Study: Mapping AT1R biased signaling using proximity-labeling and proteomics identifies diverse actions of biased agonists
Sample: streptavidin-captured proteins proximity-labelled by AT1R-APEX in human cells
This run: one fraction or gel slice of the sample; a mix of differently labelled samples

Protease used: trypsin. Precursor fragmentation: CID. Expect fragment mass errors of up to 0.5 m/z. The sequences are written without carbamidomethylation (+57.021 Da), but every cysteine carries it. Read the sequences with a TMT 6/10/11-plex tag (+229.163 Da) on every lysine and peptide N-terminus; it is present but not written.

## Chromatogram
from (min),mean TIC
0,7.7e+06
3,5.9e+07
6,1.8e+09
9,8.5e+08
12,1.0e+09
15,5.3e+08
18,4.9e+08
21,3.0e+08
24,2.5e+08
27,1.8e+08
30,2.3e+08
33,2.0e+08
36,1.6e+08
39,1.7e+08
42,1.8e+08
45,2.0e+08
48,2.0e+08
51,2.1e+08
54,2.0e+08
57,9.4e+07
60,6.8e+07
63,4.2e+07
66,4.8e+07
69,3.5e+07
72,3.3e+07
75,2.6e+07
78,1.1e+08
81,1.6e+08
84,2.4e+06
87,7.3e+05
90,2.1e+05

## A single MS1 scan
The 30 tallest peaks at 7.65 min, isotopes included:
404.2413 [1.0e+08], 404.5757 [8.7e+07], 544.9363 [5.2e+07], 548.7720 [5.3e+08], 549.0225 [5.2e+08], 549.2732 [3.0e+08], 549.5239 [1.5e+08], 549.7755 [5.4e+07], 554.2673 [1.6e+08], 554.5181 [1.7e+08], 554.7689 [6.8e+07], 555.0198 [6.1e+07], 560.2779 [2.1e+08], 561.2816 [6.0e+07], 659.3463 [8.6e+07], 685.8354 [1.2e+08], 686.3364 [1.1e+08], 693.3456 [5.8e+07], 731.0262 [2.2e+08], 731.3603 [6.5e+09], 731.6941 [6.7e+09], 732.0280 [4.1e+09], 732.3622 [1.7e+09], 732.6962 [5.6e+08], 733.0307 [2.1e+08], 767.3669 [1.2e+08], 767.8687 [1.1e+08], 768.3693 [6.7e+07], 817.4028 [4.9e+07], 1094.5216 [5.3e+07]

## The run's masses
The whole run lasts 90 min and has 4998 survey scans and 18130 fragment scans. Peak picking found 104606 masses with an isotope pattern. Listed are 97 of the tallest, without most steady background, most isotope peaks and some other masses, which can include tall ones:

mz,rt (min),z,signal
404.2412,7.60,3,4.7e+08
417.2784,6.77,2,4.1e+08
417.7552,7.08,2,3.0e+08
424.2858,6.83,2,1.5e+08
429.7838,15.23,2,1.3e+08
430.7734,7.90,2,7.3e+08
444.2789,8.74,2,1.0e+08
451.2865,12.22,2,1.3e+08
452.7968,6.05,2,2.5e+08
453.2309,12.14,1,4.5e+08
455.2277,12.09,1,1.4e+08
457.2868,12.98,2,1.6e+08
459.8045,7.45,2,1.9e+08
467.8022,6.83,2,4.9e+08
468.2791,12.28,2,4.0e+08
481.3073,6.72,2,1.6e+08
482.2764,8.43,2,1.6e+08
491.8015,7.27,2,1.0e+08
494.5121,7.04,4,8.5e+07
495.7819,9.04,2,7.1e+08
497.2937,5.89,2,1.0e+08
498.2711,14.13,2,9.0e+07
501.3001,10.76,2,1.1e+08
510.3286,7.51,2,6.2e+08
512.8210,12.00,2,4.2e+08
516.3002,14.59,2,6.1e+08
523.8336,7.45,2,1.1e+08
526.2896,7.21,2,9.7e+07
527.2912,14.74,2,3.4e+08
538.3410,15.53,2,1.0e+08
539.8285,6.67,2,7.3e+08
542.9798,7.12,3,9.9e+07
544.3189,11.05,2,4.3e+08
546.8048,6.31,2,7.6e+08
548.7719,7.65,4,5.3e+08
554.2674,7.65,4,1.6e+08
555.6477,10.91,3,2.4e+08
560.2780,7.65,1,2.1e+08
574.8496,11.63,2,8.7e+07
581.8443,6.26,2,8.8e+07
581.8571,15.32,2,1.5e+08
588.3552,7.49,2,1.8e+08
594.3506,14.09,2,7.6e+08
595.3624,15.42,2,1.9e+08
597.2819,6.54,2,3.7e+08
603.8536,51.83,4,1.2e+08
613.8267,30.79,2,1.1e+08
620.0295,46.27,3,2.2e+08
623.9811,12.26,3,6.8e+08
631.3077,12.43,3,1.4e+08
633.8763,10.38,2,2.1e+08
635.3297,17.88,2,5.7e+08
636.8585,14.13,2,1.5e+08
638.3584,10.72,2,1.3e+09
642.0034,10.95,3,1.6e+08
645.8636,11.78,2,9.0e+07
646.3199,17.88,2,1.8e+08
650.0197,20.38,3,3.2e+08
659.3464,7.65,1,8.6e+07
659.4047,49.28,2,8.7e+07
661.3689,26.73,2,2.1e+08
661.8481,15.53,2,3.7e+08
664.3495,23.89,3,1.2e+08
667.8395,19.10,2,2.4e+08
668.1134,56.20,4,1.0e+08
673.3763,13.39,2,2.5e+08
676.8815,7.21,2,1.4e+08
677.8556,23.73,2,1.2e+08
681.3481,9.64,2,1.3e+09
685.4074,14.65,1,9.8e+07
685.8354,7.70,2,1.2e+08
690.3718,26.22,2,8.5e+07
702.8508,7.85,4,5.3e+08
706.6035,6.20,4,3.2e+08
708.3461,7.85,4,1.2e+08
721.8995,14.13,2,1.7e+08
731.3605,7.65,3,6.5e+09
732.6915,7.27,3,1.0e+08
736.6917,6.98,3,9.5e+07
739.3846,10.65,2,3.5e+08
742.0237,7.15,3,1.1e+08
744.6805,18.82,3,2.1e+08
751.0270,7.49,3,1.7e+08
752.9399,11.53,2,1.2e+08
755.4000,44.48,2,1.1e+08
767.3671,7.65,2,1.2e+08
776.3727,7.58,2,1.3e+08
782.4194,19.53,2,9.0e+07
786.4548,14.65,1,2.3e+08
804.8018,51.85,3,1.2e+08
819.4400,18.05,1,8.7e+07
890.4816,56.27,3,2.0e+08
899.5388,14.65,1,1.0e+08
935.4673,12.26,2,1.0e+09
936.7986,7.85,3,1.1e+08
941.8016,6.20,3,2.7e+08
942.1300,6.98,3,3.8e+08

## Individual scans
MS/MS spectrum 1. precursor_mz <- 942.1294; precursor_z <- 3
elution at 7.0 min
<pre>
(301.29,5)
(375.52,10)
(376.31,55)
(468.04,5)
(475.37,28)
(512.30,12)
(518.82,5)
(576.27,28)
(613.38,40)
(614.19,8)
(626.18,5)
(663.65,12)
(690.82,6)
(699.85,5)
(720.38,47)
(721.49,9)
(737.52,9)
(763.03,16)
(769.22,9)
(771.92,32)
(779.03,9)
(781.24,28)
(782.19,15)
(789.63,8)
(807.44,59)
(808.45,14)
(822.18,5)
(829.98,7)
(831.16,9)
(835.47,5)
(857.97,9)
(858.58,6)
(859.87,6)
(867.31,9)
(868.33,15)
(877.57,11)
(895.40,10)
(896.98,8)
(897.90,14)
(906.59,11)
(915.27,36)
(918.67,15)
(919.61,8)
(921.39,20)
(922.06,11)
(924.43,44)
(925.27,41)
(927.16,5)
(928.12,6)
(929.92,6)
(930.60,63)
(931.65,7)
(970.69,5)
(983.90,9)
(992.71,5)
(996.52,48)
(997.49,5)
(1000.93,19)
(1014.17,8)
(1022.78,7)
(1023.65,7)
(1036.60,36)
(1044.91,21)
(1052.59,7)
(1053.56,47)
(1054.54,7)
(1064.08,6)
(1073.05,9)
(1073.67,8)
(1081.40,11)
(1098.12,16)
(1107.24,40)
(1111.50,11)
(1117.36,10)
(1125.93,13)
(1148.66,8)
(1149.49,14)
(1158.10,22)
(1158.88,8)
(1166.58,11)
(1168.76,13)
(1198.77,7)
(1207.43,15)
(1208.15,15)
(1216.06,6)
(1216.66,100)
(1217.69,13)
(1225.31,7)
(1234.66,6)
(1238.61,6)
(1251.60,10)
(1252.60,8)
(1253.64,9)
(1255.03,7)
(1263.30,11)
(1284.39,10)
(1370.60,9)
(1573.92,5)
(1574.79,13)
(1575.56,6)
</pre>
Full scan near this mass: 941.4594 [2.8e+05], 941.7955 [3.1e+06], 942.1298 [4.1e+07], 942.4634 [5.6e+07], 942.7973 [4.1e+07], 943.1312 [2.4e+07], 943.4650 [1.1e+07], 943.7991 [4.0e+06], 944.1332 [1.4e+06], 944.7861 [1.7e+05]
Annotation: 376.31 = y(1) +K, 475.37 = y(2) +V, 576.27 = y(3) +T, 720.38 = y(5) +GS, 807.44 = y(6) +S, 1036.60 = y(8) +TQ, 518.82 = y(8)^2, 1251.60 = y(10) +SQ, 699.85 = y(11)^2 +M(ox), 771.92 = y(13)^2 +GS, 857.97 = y(15)^2 +GD, 915.27 = y(16)^2 +N, 1022.78 = y(19)^2 +SGA, 301.29 = b(1) +A, 512.30 = b(3) +PN, 613.38 = b(4) +T, 781.24 = b(6) +PA, 868.33 = b(7) +S, 996.52 = b(9) +GA, 831.16 = b(16)^2, 895.40 = b(17)^2 +Q, 1081.40 = b(21)^2, 1225.31 = b(24)^2 +STV, 1234.66 = y(10)-NH3, 763.03 = y(13)-H2O^2, 1253.64 = y(24)-H2O^2, 1149.49 = b(11)-H2O, 1166.58 = b(23)-H2O^2, 1216.06 = b(24)-H2O^2, 614.19 = b(4) isotope, 721.49 = y(5) isotope, 782.19 = b(6) isotope, 808.45 = y(6) isotope, 997.49 = b(9) isotope, 1252.60 = y(10) isotope
Ranked matches:
* APNTPASGANGDGSM(ox)SQTQSGSTVK (very strong)
Source protein: Protease 1 (P15636, Achromobacter lyticus), a common contaminant

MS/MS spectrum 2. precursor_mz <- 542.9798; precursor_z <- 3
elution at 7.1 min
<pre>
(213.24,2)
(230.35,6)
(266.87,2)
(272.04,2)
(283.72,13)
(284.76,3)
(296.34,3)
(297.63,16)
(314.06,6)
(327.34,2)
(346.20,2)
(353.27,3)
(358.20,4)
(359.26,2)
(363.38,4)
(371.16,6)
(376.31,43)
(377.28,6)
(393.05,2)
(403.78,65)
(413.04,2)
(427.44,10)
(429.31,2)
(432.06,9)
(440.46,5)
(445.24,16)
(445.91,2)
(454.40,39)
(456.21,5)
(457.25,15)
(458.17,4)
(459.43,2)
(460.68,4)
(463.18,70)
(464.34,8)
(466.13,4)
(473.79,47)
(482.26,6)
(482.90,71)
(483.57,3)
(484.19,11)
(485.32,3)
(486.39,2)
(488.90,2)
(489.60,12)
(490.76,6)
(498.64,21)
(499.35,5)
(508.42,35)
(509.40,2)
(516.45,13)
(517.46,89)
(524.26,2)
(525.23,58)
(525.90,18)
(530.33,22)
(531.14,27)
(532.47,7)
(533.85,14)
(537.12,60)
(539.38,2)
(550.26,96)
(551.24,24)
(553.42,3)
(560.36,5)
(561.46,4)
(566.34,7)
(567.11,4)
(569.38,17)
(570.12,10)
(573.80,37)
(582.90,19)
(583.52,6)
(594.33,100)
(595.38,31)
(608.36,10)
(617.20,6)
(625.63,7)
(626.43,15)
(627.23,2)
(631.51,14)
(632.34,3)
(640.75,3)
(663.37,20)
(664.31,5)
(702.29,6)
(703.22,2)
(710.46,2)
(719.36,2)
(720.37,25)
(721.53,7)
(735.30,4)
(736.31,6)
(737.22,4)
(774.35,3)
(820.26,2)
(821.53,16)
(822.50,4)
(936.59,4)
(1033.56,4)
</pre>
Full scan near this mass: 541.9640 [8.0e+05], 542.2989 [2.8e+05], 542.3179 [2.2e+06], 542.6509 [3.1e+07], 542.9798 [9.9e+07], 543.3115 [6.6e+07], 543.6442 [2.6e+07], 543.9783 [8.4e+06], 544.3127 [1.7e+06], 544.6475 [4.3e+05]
Annotation: 376.31 = y(1) +K, 463.18 = y(2) +S, 550.26 = y(3) +S, 663.37 = y(4) +I, 720.37 = y(5) +G, 821.53 = y(6) +T, 1033.56 = y(8) +PD, 517.46 = y(8)^2, 457.25 = b(2) +QV, 594.33 = b(3) +H, 297.63 = b(3)^2, 403.78 = b(5)^2 +PD, 454.40 = b(6)^2 +T, 482.90 = b(7)^2 +G, 582.90 = b(9)^2 +IS, 473.79 = b(7)-H2O^2, 530.33 = b(8)-H2O^2, 573.80 = b(9)-H2O^2, 429.31 = a(2), 566.34 = a(3), 445.24 = y(2)-H2O or b(6)-H2O^2, 626.43 = b(10)^2 or y(10)-H2O^2, 537.12 = p-H2O^3, 377.28 = y(1) isotope, 458.17 = b(2) isotope, 464.34 = y(2) isotope, 551.24 = y(3) isotope, 595.38 = b(3) isotope, 664.31 = y(4) isotope, 721.53 = y(5) isotope, 822.50 = y(6) isotope
Ranked matches:
* QVHPDTGISSK (very strong)
Source protein: Histone H2B type 3-B (H2BC26, Q8N257) (or a close relative)

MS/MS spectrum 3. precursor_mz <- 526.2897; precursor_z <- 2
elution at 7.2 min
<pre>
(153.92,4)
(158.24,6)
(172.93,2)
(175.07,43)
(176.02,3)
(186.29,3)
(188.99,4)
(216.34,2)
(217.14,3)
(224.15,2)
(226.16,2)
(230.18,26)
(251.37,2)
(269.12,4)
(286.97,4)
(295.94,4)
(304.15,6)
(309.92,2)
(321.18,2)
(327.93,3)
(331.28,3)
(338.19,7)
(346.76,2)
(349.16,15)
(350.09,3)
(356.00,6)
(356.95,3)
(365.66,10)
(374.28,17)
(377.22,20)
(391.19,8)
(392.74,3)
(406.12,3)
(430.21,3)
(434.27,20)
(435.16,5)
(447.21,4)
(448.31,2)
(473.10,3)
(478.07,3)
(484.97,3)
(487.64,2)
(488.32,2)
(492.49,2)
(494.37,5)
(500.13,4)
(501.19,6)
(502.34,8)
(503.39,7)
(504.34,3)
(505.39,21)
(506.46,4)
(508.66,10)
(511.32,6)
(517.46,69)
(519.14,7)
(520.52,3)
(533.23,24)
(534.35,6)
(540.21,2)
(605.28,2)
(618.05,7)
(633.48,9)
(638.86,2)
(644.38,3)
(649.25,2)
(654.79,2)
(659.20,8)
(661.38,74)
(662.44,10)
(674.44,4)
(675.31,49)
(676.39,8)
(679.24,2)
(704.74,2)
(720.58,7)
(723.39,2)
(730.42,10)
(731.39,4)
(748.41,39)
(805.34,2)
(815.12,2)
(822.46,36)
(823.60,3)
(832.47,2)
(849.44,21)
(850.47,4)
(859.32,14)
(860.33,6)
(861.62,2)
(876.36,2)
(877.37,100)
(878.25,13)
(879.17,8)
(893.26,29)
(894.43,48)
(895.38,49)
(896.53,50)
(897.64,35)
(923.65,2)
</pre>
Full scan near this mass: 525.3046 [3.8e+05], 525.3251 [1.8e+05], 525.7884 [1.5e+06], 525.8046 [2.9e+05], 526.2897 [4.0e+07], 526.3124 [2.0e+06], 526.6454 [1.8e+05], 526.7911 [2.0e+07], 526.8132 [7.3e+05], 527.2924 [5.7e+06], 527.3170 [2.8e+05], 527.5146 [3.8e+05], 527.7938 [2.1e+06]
Annotation: 175.07 = y(1) +R, 304.15 = y(2) +E, 391.19 = y(3) +S, 519.14 = y(4) +Q, 675.31 = y(6) +GV, 377.22 = b(1) +F, 434.27 = b(2) +G, 533.23 = b(3) +V, 661.38 = b(4) +Q, 748.41 = b(5) +S, 877.37 = b(6) +E, 501.19 = y(4)-H2O, 644.38 = b(4)-NH3, 730.42 = b(5)-H2O, 349.16 = a(1), 505.39 = a(3), 849.44 = a(6), 517.46 = p-H2O^2, 435.16 = b(2) isotope, 534.35 = b(3) isotope, 662.44 = b(4) isotope, 676.39 = y(6) isotope, 878.25 = b(6) isotope
Ranked matches:
* FGVQSER (very strong)
Source protein: Src substrate cortactin (CTTN, Q14247)

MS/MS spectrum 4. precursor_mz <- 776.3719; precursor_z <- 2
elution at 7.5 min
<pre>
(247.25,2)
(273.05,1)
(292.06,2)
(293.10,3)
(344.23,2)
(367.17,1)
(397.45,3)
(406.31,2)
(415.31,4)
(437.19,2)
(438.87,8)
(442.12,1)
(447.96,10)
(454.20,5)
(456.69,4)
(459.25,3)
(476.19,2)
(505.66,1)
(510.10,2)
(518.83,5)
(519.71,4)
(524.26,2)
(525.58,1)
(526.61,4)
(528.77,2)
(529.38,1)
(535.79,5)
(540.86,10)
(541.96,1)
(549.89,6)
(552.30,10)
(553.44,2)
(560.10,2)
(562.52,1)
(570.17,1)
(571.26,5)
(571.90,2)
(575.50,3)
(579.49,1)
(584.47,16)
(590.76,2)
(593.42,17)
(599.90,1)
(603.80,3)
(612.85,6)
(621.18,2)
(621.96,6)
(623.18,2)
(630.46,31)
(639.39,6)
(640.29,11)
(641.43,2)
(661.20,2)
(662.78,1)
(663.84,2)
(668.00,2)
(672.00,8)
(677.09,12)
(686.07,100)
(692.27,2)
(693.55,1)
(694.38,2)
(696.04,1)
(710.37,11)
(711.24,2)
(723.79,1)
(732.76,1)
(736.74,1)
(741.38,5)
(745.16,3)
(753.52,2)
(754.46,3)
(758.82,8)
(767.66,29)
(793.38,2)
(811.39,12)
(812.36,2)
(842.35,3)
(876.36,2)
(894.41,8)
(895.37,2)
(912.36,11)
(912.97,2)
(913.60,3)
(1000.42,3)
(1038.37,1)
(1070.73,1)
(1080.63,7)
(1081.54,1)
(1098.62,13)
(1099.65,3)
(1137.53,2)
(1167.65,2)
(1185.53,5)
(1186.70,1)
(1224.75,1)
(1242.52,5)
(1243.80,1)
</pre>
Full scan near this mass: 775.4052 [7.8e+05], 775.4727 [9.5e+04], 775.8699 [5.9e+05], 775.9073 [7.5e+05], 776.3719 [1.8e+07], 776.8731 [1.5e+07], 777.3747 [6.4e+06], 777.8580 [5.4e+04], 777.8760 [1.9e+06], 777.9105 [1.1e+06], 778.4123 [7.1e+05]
Annotation: 454.20 = y(4), 640.29 = y(5) +W, 741.38 = y(6) +T, 842.35 = y(7) +T, 1000.42 = y(9) +SA, 1137.53 = y(10) +H, 415.31 = b(2) +NA, 552.30 = b(3) +H, 639.39 = b(4) +S, 710.37 = b(5) +A, 811.39 = b(6) +T, 912.36 = b(7) +T, 1098.62 = b(8) +W, 1185.53 = b(9) +S, 593.42 = b(9)^2, 1242.52 = b(10) +G, 686.07 = b(11)^2 +Q, 292.06 = y(2)-H2O, 293.10 = y(2)-NH3, 793.38 = b(6)-H2O, 894.41 = b(7)-H2O, 1080.63 = b(8)-H2O, 540.86 = b(8)-H2O^2, 1167.65 = b(9)-H2O, 584.47 = b(9)-H2O^2, 767.66 = p-H2O^2, 553.44 = b(3) isotope, 641.43 = y(5) isotope, 711.24 = b(5) isotope, 812.36 = b(6) isotope, 1099.65 = b(8) isotope, 1186.70 = b(9) isotope
Ranked matches:
* NAHSATTWSGQY (very strong)
Source protein: Streptavidin (P22629, Streptomyces avidinii), a common contaminant

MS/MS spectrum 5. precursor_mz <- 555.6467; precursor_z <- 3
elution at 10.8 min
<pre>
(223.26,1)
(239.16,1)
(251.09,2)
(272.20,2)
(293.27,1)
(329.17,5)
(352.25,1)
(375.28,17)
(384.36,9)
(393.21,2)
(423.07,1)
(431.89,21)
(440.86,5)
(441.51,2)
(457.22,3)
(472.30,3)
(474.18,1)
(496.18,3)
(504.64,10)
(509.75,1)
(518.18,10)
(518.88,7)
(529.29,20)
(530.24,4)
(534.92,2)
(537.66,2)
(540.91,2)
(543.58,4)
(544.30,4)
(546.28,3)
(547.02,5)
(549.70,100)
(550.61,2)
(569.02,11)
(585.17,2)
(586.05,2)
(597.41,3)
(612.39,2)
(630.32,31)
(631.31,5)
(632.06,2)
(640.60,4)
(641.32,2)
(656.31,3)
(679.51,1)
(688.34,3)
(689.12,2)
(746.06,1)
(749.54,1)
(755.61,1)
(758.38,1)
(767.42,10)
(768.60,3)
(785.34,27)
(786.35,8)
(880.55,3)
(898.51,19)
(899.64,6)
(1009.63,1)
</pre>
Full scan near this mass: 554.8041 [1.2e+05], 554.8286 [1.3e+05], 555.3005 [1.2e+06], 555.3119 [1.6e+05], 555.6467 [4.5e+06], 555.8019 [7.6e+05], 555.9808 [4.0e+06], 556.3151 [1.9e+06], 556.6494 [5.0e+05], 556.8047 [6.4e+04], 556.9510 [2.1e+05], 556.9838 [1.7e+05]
Annotation: 472.30 = y(4), 529.29 = y(5) +G, 630.32 = y(6) +T, 767.42 = y(7) +H, 384.36 = y(7)^2, 540.91 = y(10)^2 +AEL, 329.17 = b(1) +V, 457.22 = b(2) +Q, 656.31 = b(4) +QA, 785.34 = b(5) +E, 898.51 = b(6) +L, 518.18 = b(7)^2 +H, 569.02 = b(8)^2 +T, 597.41 = b(9)^2 +G, 375.28 = y(7)-H2O^2, 431.89 = y(8)-H2O^2, 688.34 = b(11)-H2O^2, 549.70 = p-H2O^3, 530.24 = y(5) isotope, 631.31 = y(6) isotope, 768.60 = y(7) isotope, 786.35 = b(5) isotope, 899.64 = b(6) isotope
Ranked matches:
* VQQAELHTGSLPR (very strong)
Source protein: Acetyl-CoA carboxylase 1 (ACACA, Q13085)

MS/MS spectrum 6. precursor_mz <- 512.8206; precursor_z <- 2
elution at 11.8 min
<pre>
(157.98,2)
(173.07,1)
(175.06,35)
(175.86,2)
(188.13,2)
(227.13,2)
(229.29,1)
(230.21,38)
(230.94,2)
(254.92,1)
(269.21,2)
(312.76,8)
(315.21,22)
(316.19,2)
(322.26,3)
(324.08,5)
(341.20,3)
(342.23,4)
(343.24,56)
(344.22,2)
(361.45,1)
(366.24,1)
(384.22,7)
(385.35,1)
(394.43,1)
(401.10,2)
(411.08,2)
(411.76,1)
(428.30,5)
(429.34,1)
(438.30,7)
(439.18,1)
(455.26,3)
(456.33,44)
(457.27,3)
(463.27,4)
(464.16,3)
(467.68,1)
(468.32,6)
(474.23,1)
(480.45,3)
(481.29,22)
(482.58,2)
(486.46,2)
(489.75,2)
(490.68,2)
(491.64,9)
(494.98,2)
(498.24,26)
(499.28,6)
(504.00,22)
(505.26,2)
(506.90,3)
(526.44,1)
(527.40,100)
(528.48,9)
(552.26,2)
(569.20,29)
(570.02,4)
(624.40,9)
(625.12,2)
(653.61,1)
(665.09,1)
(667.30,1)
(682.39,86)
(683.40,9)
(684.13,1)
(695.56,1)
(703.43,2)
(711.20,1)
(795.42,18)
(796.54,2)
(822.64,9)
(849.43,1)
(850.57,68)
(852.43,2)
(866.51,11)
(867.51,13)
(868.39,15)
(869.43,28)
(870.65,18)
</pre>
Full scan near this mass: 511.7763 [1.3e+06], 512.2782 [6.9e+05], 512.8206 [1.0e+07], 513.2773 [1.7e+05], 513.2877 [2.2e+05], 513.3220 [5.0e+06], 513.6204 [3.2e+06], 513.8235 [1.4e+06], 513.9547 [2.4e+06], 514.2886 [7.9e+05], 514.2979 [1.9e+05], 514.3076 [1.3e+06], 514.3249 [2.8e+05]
Annotation: 175.06 = y(1) +R, 401.10 = y(3) +PE, 498.24 = y(4) +P, 569.20 = y(5) +A, 682.39 = y(6) +I, 343.24 = b(1) +I, 456.33 = b(2) +I, 527.40 = b(3) +A, 624.40 = b(4) +P, 850.57 = b(6) +PE, 384.22 = y(3)-NH3, 481.29 = y(4)-NH3, 438.30 = b(2)-H2O, 315.21 = a(1), 428.30 = a(2), 504.00 = p-H2O^2, 385.35 = y(3)-NH3 isotope, 439.18 = b(2)-H2O isotope, 457.27 = b(2) isotope, 528.48 = b(3) isotope, 570.02 = y(5) isotope, 683.40 = y(6) isotope
Ranked matches:
* IIAPPER (strong)
Source protein: Actin, cytoplasmic 2 (ACTG1, P63261) (or a close relative)

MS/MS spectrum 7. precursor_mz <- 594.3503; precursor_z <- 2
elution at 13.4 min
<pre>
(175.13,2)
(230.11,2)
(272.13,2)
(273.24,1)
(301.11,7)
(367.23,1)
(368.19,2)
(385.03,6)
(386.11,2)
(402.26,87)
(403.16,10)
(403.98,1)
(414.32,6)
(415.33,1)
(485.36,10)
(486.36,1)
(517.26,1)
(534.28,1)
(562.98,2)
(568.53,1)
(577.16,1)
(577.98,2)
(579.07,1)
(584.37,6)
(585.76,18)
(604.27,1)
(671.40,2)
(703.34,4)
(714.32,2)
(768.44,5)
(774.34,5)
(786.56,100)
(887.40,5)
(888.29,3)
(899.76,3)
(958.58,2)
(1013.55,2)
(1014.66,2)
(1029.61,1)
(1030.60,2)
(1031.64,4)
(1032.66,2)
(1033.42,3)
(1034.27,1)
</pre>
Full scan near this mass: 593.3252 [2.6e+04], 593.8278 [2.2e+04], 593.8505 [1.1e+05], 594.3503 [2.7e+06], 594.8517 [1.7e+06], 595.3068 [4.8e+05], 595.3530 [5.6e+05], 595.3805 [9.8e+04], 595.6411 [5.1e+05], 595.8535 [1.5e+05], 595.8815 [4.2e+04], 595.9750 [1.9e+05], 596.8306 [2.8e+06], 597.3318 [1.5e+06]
Annotation: 175.13 = y(1) +R, 402.26 = y(3) +LN, 703.34 = y(6) +VSD, 774.34 = y(7) +A, 887.40 = y(8) +L, 301.11 = b(1) +A, 414.32 = b(2) +L, 485.36 = b(3) +A, 584.37 = b(4) +V, 671.40 = b(5) +S, 786.56 = b(6) +D, 1013.55 = b(8) +LN, 768.44 = b(6)-H2O, 403.16 = y(3) isotope, 415.33 = b(2) isotope, 486.36 = b(3) isotope, 888.29 = y(8) isotope
Ranked matches:
* ALAVSDLNR (very strong)
Source protein: Pyruvate carboxylase, mitochondrial (PC, P11498)

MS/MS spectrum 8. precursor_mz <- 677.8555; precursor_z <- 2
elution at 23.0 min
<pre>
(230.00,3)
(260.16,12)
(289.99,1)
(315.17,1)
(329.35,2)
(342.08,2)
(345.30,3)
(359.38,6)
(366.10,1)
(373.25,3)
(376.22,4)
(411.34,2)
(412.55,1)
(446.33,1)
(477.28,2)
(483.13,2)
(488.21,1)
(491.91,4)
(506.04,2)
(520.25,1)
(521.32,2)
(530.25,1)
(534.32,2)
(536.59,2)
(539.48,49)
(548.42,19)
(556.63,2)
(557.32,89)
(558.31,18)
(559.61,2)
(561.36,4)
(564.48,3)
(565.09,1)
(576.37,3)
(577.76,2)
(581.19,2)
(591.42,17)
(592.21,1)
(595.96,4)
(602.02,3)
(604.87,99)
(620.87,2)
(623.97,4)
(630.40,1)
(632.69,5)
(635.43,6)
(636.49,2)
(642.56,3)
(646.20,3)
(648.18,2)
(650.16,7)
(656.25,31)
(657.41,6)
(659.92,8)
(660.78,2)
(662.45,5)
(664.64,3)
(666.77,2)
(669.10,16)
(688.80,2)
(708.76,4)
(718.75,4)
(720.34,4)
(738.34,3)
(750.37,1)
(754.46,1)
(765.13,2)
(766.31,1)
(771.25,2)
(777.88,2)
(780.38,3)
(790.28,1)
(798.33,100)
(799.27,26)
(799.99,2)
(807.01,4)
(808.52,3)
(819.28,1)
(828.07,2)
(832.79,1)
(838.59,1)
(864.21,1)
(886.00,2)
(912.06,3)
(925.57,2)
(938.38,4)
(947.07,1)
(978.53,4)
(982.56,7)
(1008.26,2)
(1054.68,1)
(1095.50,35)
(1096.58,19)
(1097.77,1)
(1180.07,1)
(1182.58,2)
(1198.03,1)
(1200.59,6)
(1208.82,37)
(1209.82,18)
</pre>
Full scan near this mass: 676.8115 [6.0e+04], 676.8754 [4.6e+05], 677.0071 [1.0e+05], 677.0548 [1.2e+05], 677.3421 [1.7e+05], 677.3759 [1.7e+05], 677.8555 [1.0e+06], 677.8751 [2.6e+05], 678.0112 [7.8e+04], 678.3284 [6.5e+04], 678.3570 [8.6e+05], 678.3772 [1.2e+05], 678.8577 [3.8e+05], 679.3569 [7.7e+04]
Annotation: 260.16 = y(2) +LQ, 373.25 = y(3) +L, 557.32 = y(5) +PS, 720.34 = y(6) +Y, 548.42 = b(4), 635.43 = b(5) +S, 798.33 = b(6) +Y, 982.56 = b(8) +PS, 1095.50 = b(9) +L, 1208.82 = b(10) +L, 780.38 = b(6)-H2O, 376.22 = a(2), 669.10 = p-H2O^2, 558.31 = y(5) isotope, 636.49 = b(5) isotope, 799.27 = b(6) isotope, 1096.58 = b(9) isotope, 1209.82 = b(10) isotope
Ranked matches:
* SSGSSYPSLLQ (very strong)
Source protein: Trypsin (P00761, Sus scrofa), a common contaminant

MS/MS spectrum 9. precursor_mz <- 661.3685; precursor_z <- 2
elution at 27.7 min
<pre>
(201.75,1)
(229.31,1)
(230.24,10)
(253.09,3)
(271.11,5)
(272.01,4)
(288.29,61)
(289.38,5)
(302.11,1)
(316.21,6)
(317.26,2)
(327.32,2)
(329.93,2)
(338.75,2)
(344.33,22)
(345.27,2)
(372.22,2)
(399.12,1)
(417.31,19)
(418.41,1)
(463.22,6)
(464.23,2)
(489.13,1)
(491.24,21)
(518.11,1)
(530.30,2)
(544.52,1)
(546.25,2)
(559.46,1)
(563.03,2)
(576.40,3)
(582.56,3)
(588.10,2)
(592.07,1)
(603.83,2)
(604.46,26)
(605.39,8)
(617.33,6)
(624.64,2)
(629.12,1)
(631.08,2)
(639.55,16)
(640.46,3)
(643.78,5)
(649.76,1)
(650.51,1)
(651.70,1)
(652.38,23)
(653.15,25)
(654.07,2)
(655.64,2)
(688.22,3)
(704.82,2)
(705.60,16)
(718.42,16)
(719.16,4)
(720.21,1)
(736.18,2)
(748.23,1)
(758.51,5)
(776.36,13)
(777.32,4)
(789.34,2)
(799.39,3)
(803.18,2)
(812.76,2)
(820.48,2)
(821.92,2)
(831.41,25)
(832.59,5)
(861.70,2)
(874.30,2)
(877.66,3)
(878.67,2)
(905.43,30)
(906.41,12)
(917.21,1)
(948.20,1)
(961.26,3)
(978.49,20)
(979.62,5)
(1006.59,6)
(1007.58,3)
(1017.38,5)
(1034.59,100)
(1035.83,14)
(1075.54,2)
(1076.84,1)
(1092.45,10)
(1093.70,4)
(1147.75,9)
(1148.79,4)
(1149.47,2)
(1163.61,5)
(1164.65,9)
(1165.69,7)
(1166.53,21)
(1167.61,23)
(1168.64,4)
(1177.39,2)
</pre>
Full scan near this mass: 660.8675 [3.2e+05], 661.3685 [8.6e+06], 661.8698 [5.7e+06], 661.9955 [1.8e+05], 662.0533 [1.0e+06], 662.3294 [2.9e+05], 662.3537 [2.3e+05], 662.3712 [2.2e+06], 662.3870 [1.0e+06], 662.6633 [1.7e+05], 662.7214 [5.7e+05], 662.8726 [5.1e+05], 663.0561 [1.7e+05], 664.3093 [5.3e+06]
Annotation: 288.29 = y(2) +LR, 417.31 = y(3) +E, 617.33 = y(5) +AE, 718.42 = y(6) +T, 831.41 = y(7) +I, 978.49 = y(8) +F, 344.33 = b(1) +N, 491.24 = b(2) +F, 604.46 = b(3) +I, 705.60 = b(4) +T, 776.36 = b(5) +A, 905.43 = b(6) +E, 1034.59 = b(7) +E, 1147.75 = b(8) +L, 758.51 = b(5)-H2O, 316.21 = a(1), 463.22 = a(2), 576.40 = a(3), 1006.59 = a(7), 652.38 = p-H2O^2, 418.41 = y(3) isotope, 605.39 = b(3) isotope, 777.32 = b(5) isotope, 832.59 = y(7) isotope, 906.41 = b(6) isotope, 979.62 = y(8) isotope, 1148.79 = b(8) isotope
Ranked matches:
* NFITAEELR (very strong)
Source protein: Alpha-actinin-4 (ACTN4, O43707)

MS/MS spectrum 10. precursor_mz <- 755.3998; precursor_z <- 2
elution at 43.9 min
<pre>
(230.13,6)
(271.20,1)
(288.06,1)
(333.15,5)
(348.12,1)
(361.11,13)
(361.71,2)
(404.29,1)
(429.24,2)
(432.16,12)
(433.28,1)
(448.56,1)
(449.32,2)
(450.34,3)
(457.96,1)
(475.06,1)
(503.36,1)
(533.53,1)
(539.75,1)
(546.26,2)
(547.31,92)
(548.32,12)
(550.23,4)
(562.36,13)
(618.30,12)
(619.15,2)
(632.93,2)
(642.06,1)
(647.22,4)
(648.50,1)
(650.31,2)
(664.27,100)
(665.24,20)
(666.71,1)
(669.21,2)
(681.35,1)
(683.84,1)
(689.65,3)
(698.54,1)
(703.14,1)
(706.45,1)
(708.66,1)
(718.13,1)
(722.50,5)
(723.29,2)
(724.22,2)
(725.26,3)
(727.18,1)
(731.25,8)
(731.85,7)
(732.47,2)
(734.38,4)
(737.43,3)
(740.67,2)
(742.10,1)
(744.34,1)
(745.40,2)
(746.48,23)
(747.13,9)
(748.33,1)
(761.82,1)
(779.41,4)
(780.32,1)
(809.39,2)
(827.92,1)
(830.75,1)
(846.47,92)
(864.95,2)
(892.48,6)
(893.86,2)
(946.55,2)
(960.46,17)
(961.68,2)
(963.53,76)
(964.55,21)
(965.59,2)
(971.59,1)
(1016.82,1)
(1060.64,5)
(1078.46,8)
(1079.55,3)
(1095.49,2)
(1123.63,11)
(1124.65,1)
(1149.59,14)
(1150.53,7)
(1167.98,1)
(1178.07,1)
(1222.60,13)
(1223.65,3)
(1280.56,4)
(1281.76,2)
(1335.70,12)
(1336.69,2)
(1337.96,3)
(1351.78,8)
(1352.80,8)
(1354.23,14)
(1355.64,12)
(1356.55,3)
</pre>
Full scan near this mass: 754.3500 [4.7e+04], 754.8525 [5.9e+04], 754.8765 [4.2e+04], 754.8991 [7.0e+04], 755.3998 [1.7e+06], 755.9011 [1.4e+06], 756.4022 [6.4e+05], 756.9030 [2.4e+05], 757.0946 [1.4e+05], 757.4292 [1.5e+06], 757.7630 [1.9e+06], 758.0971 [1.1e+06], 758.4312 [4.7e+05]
Annotation: 550.23 = y(4), 664.27 = y(5) +N, 779.41 = y(6) +D, 892.48 = y(7) +L, 963.53 = y(8) +A, 1078.46 = y(9) +D, 1149.59 = y(10) +A, 361.11 = b(1) +M, 432.16 = b(2) +A, 547.31 = b(3) +D, 618.30 = b(4) +A, 731.25 = b(5) +L, 846.47 = b(6) +D, 960.46 = b(7) +N, 1123.63 = b(8) +Y, 1222.60 = b(9) +V, 1335.70 = b(10) +I, 647.22 = y(5)-NH3, 1060.64 = y(9)-H2O, 333.15 = a(1), 1095.49 = a(8), 746.48 = p-H2O^2, 433.28 = b(2) isotope, 548.32 = b(3) isotope, 619.15 = b(4) isotope, 665.24 = y(5) isotope, 780.32 = y(6) isotope, 964.55 = y(8) isotope, 1079.55 = y(9) isotope, 1124.65 = b(8) isotope, 1150.53 = y(10) isotope, 1223.65 = b(9) isotope, 1336.69 = b(10) isotope
Ranked matches:
* MADALDNYVIR (very strong)
Source protein: Propionyl-CoA carboxylase alpha chain, mitochondrial (PCCA, P05165)

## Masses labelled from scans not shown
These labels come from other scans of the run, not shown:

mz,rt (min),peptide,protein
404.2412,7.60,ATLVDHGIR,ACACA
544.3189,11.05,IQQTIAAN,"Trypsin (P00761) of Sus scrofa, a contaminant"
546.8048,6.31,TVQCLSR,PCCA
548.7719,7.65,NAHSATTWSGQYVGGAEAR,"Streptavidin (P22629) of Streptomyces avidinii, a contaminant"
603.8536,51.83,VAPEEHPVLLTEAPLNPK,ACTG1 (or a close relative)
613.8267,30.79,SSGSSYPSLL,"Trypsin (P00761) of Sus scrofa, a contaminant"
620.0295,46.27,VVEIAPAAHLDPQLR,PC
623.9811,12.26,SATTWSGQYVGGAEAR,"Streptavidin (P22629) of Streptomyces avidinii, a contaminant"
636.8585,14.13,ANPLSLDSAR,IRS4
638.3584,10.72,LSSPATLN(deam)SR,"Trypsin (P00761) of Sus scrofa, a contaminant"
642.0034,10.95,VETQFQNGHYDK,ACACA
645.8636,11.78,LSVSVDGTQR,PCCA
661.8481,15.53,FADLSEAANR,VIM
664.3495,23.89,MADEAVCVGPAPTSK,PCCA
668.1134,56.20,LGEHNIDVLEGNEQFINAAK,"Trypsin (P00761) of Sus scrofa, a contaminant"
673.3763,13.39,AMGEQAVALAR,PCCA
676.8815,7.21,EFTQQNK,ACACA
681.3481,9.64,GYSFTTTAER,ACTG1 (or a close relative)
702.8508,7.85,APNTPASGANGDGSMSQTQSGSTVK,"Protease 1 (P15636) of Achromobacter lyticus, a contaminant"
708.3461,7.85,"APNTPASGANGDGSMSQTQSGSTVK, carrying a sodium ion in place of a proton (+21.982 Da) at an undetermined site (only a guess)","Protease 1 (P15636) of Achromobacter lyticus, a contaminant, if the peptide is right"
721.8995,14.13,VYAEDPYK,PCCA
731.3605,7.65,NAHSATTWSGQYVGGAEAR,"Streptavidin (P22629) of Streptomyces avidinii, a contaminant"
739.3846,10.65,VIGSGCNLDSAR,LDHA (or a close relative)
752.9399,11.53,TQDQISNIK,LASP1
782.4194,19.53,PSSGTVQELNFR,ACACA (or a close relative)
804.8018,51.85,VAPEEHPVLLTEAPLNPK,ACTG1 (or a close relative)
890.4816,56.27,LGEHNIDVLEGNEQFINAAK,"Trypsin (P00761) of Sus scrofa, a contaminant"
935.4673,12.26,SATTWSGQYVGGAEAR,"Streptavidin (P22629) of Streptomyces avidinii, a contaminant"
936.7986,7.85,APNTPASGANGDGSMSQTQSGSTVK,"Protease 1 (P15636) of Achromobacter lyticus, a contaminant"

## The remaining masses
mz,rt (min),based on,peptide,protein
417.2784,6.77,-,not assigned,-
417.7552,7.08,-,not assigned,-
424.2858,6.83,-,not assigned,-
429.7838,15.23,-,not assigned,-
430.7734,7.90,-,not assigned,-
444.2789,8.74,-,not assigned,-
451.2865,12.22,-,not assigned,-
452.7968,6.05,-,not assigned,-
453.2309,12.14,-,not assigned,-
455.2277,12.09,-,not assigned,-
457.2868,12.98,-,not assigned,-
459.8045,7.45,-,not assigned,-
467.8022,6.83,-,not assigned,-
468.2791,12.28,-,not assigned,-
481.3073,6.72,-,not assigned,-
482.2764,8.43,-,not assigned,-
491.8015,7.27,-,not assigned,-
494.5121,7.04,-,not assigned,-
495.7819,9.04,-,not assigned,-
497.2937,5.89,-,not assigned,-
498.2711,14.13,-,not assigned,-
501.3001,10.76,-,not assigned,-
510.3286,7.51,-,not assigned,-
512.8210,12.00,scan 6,IIAPPER,ACTG1 (or a close relative)
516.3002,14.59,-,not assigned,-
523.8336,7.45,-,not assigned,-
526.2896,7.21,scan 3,FGVQSER,CTTN
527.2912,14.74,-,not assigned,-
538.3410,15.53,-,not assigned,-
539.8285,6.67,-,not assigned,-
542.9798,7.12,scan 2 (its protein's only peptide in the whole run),QVHPDTGISSK,H2BC26 (or a close relative) (rests on one peptide)
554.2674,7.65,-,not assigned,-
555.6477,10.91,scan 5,VQQAELHTGSLPR,ACACA
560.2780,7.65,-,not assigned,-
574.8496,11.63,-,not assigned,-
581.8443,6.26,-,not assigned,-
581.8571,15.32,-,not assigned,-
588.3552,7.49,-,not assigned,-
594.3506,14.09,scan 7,ALAVSDLNR,PC
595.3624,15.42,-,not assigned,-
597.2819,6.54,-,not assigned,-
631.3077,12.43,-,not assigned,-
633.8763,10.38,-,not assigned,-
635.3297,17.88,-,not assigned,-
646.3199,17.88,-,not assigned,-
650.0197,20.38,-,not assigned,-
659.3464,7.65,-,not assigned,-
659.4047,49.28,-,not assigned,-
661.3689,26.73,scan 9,NFITAEELR,ACTN4
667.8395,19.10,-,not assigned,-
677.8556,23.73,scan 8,SSGSSYPSLLQ,"Trypsin (P00761) of Sus scrofa, a contaminant"
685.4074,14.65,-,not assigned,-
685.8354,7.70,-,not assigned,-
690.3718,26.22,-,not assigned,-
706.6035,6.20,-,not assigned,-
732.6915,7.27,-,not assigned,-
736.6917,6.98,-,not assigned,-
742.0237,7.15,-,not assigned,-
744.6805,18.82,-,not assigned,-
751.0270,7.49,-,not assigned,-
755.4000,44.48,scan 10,MADALDNYVIR,PCCA
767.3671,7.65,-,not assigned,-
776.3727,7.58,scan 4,NAHSATTWSGQY,"Streptavidin (P22629) of Streptomyces avidinii, a contaminant"
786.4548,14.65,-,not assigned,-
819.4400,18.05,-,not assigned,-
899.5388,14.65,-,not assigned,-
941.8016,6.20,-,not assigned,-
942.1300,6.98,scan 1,APNTPASGANGDGSM(ox)SQTQSGSTVK,"Protease 1 (P15636) of Achromobacter lyticus, a contaminant"

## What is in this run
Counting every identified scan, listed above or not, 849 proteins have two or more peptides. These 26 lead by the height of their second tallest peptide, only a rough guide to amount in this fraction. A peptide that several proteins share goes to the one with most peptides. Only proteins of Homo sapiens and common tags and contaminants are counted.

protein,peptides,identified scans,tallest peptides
"Streptavidin (P22629, Streptomyces avidinii), a common contaminant",21,84,6.5e+09 1.0e+09 1.3e+08
"Trypsin (P00761, Sus scrofa), a common contaminant",11,42,1.3e+09 4.3e+08 2.0e+08
"Actin, cytoplasmic 2 (ACTG1, P63261)",22,34,1.3e+09 4.2e+08 1.2e+08
"Propionyl-CoA carboxylase alpha chain, mitochondrial (PCCA, P05165)",38,60,7.6e+08 2.5e+08 1.7e+08
"Acetyl-CoA carboxylase 1 (ACACA, Q13085)",59,69,4.7e+08 2.4e+08 1.6e+08
"Pyruvate carboxylase, mitochondrial (PC, P11498)",43,51,7.6e+08 2.2e+08 6.2e+07
"Protease 1 (P15636, Achromobacter lyticus), a common contaminant",18,28,3.8e+08 8.1e+07 7.9e+07
"L-lactate dehydrogenase A chain (LDHA, P00338)",4,4,3.5e+08 6.0e+07 7.3e+06
"Clathrin heavy chain 1 (CLTC, Q00610)",29,36,6.9e+07 5.6e+07 3.4e+07
"Drebrin-like protein (DBNL, Q9UJU6)",4,4,9.5e+07 5.2e+07 1.8e+07
"Insulin receptor substrate 4 (IRS4, O14654)",18,24,1.5e+08 4.9e+07 3.8e+07
"Filamin-A (FLNA, P21333)",41,45,7.0e+07 4.3e+07 2.7e+07
"Alpha-actinin-4 (ACTN4, O43707)",27,35,2.1e+08 4.0e+07 2.8e+07
"ATP-dependent RNA helicase DDX3X (DDX3X, O00571)",5,5,7.9e+07 3.8e+07 1.1e+07
"Histone H3.3 (H3-3A, P84243) (or a close relative)",2,2,6.5e+07 3.2e+07
"Secretory carrier-associated membrane protein 3 (SCAMP3, O14828)",6,6,3.8e+07 3.1e+07 2.4e+06
"Spectrin alpha chain, non-erythrocytic 1 (SPTAN1, Q13813)",27,28,3.5e+07 2.9e+07 8.1e+06
"Sodium/potassium-transporting ATPase subunit alpha-1 (ATP1A1, P05023)",21,29,2.8e+07 2.8e+07 2.6e+07
"Rab GDP dissociation inhibitor beta (GDI2, P50395)",8,10,5.9e+07 2.8e+07 1.3e+07
"Src substrate cortactin (CTTN, Q14247)",7,9,9.7e+07 2.8e+07 2.1e+07
"Glyceraldehyde-3-phosphate dehydrogenase (GAPDH, P04406)",4,4,3.5e+07 2.8e+07 4.0e+06
"Calponin-2 (CNN2, Q99439)",2,3,3.6e+07 2.8e+07
"Methylcrotonoyl-CoA carboxylase subunit alpha, mitochondrial (MCCC1, Q96RQ3)",18,23,3.5e+07 2.4e+07 1.5e+07
"Alpha-enolase (ENO1, P06733)",7,7,3.0e+07 2.3e+07 2.4e+06
"Microtubule-associated protein 1B (MAP1B, P46821)",20,24,4.3e+07 2.2e+07 1.9e+07
"Fatty acid synthase (FASN, P49327)",13,14,2.6e+07 2.2e+07 1.8e+07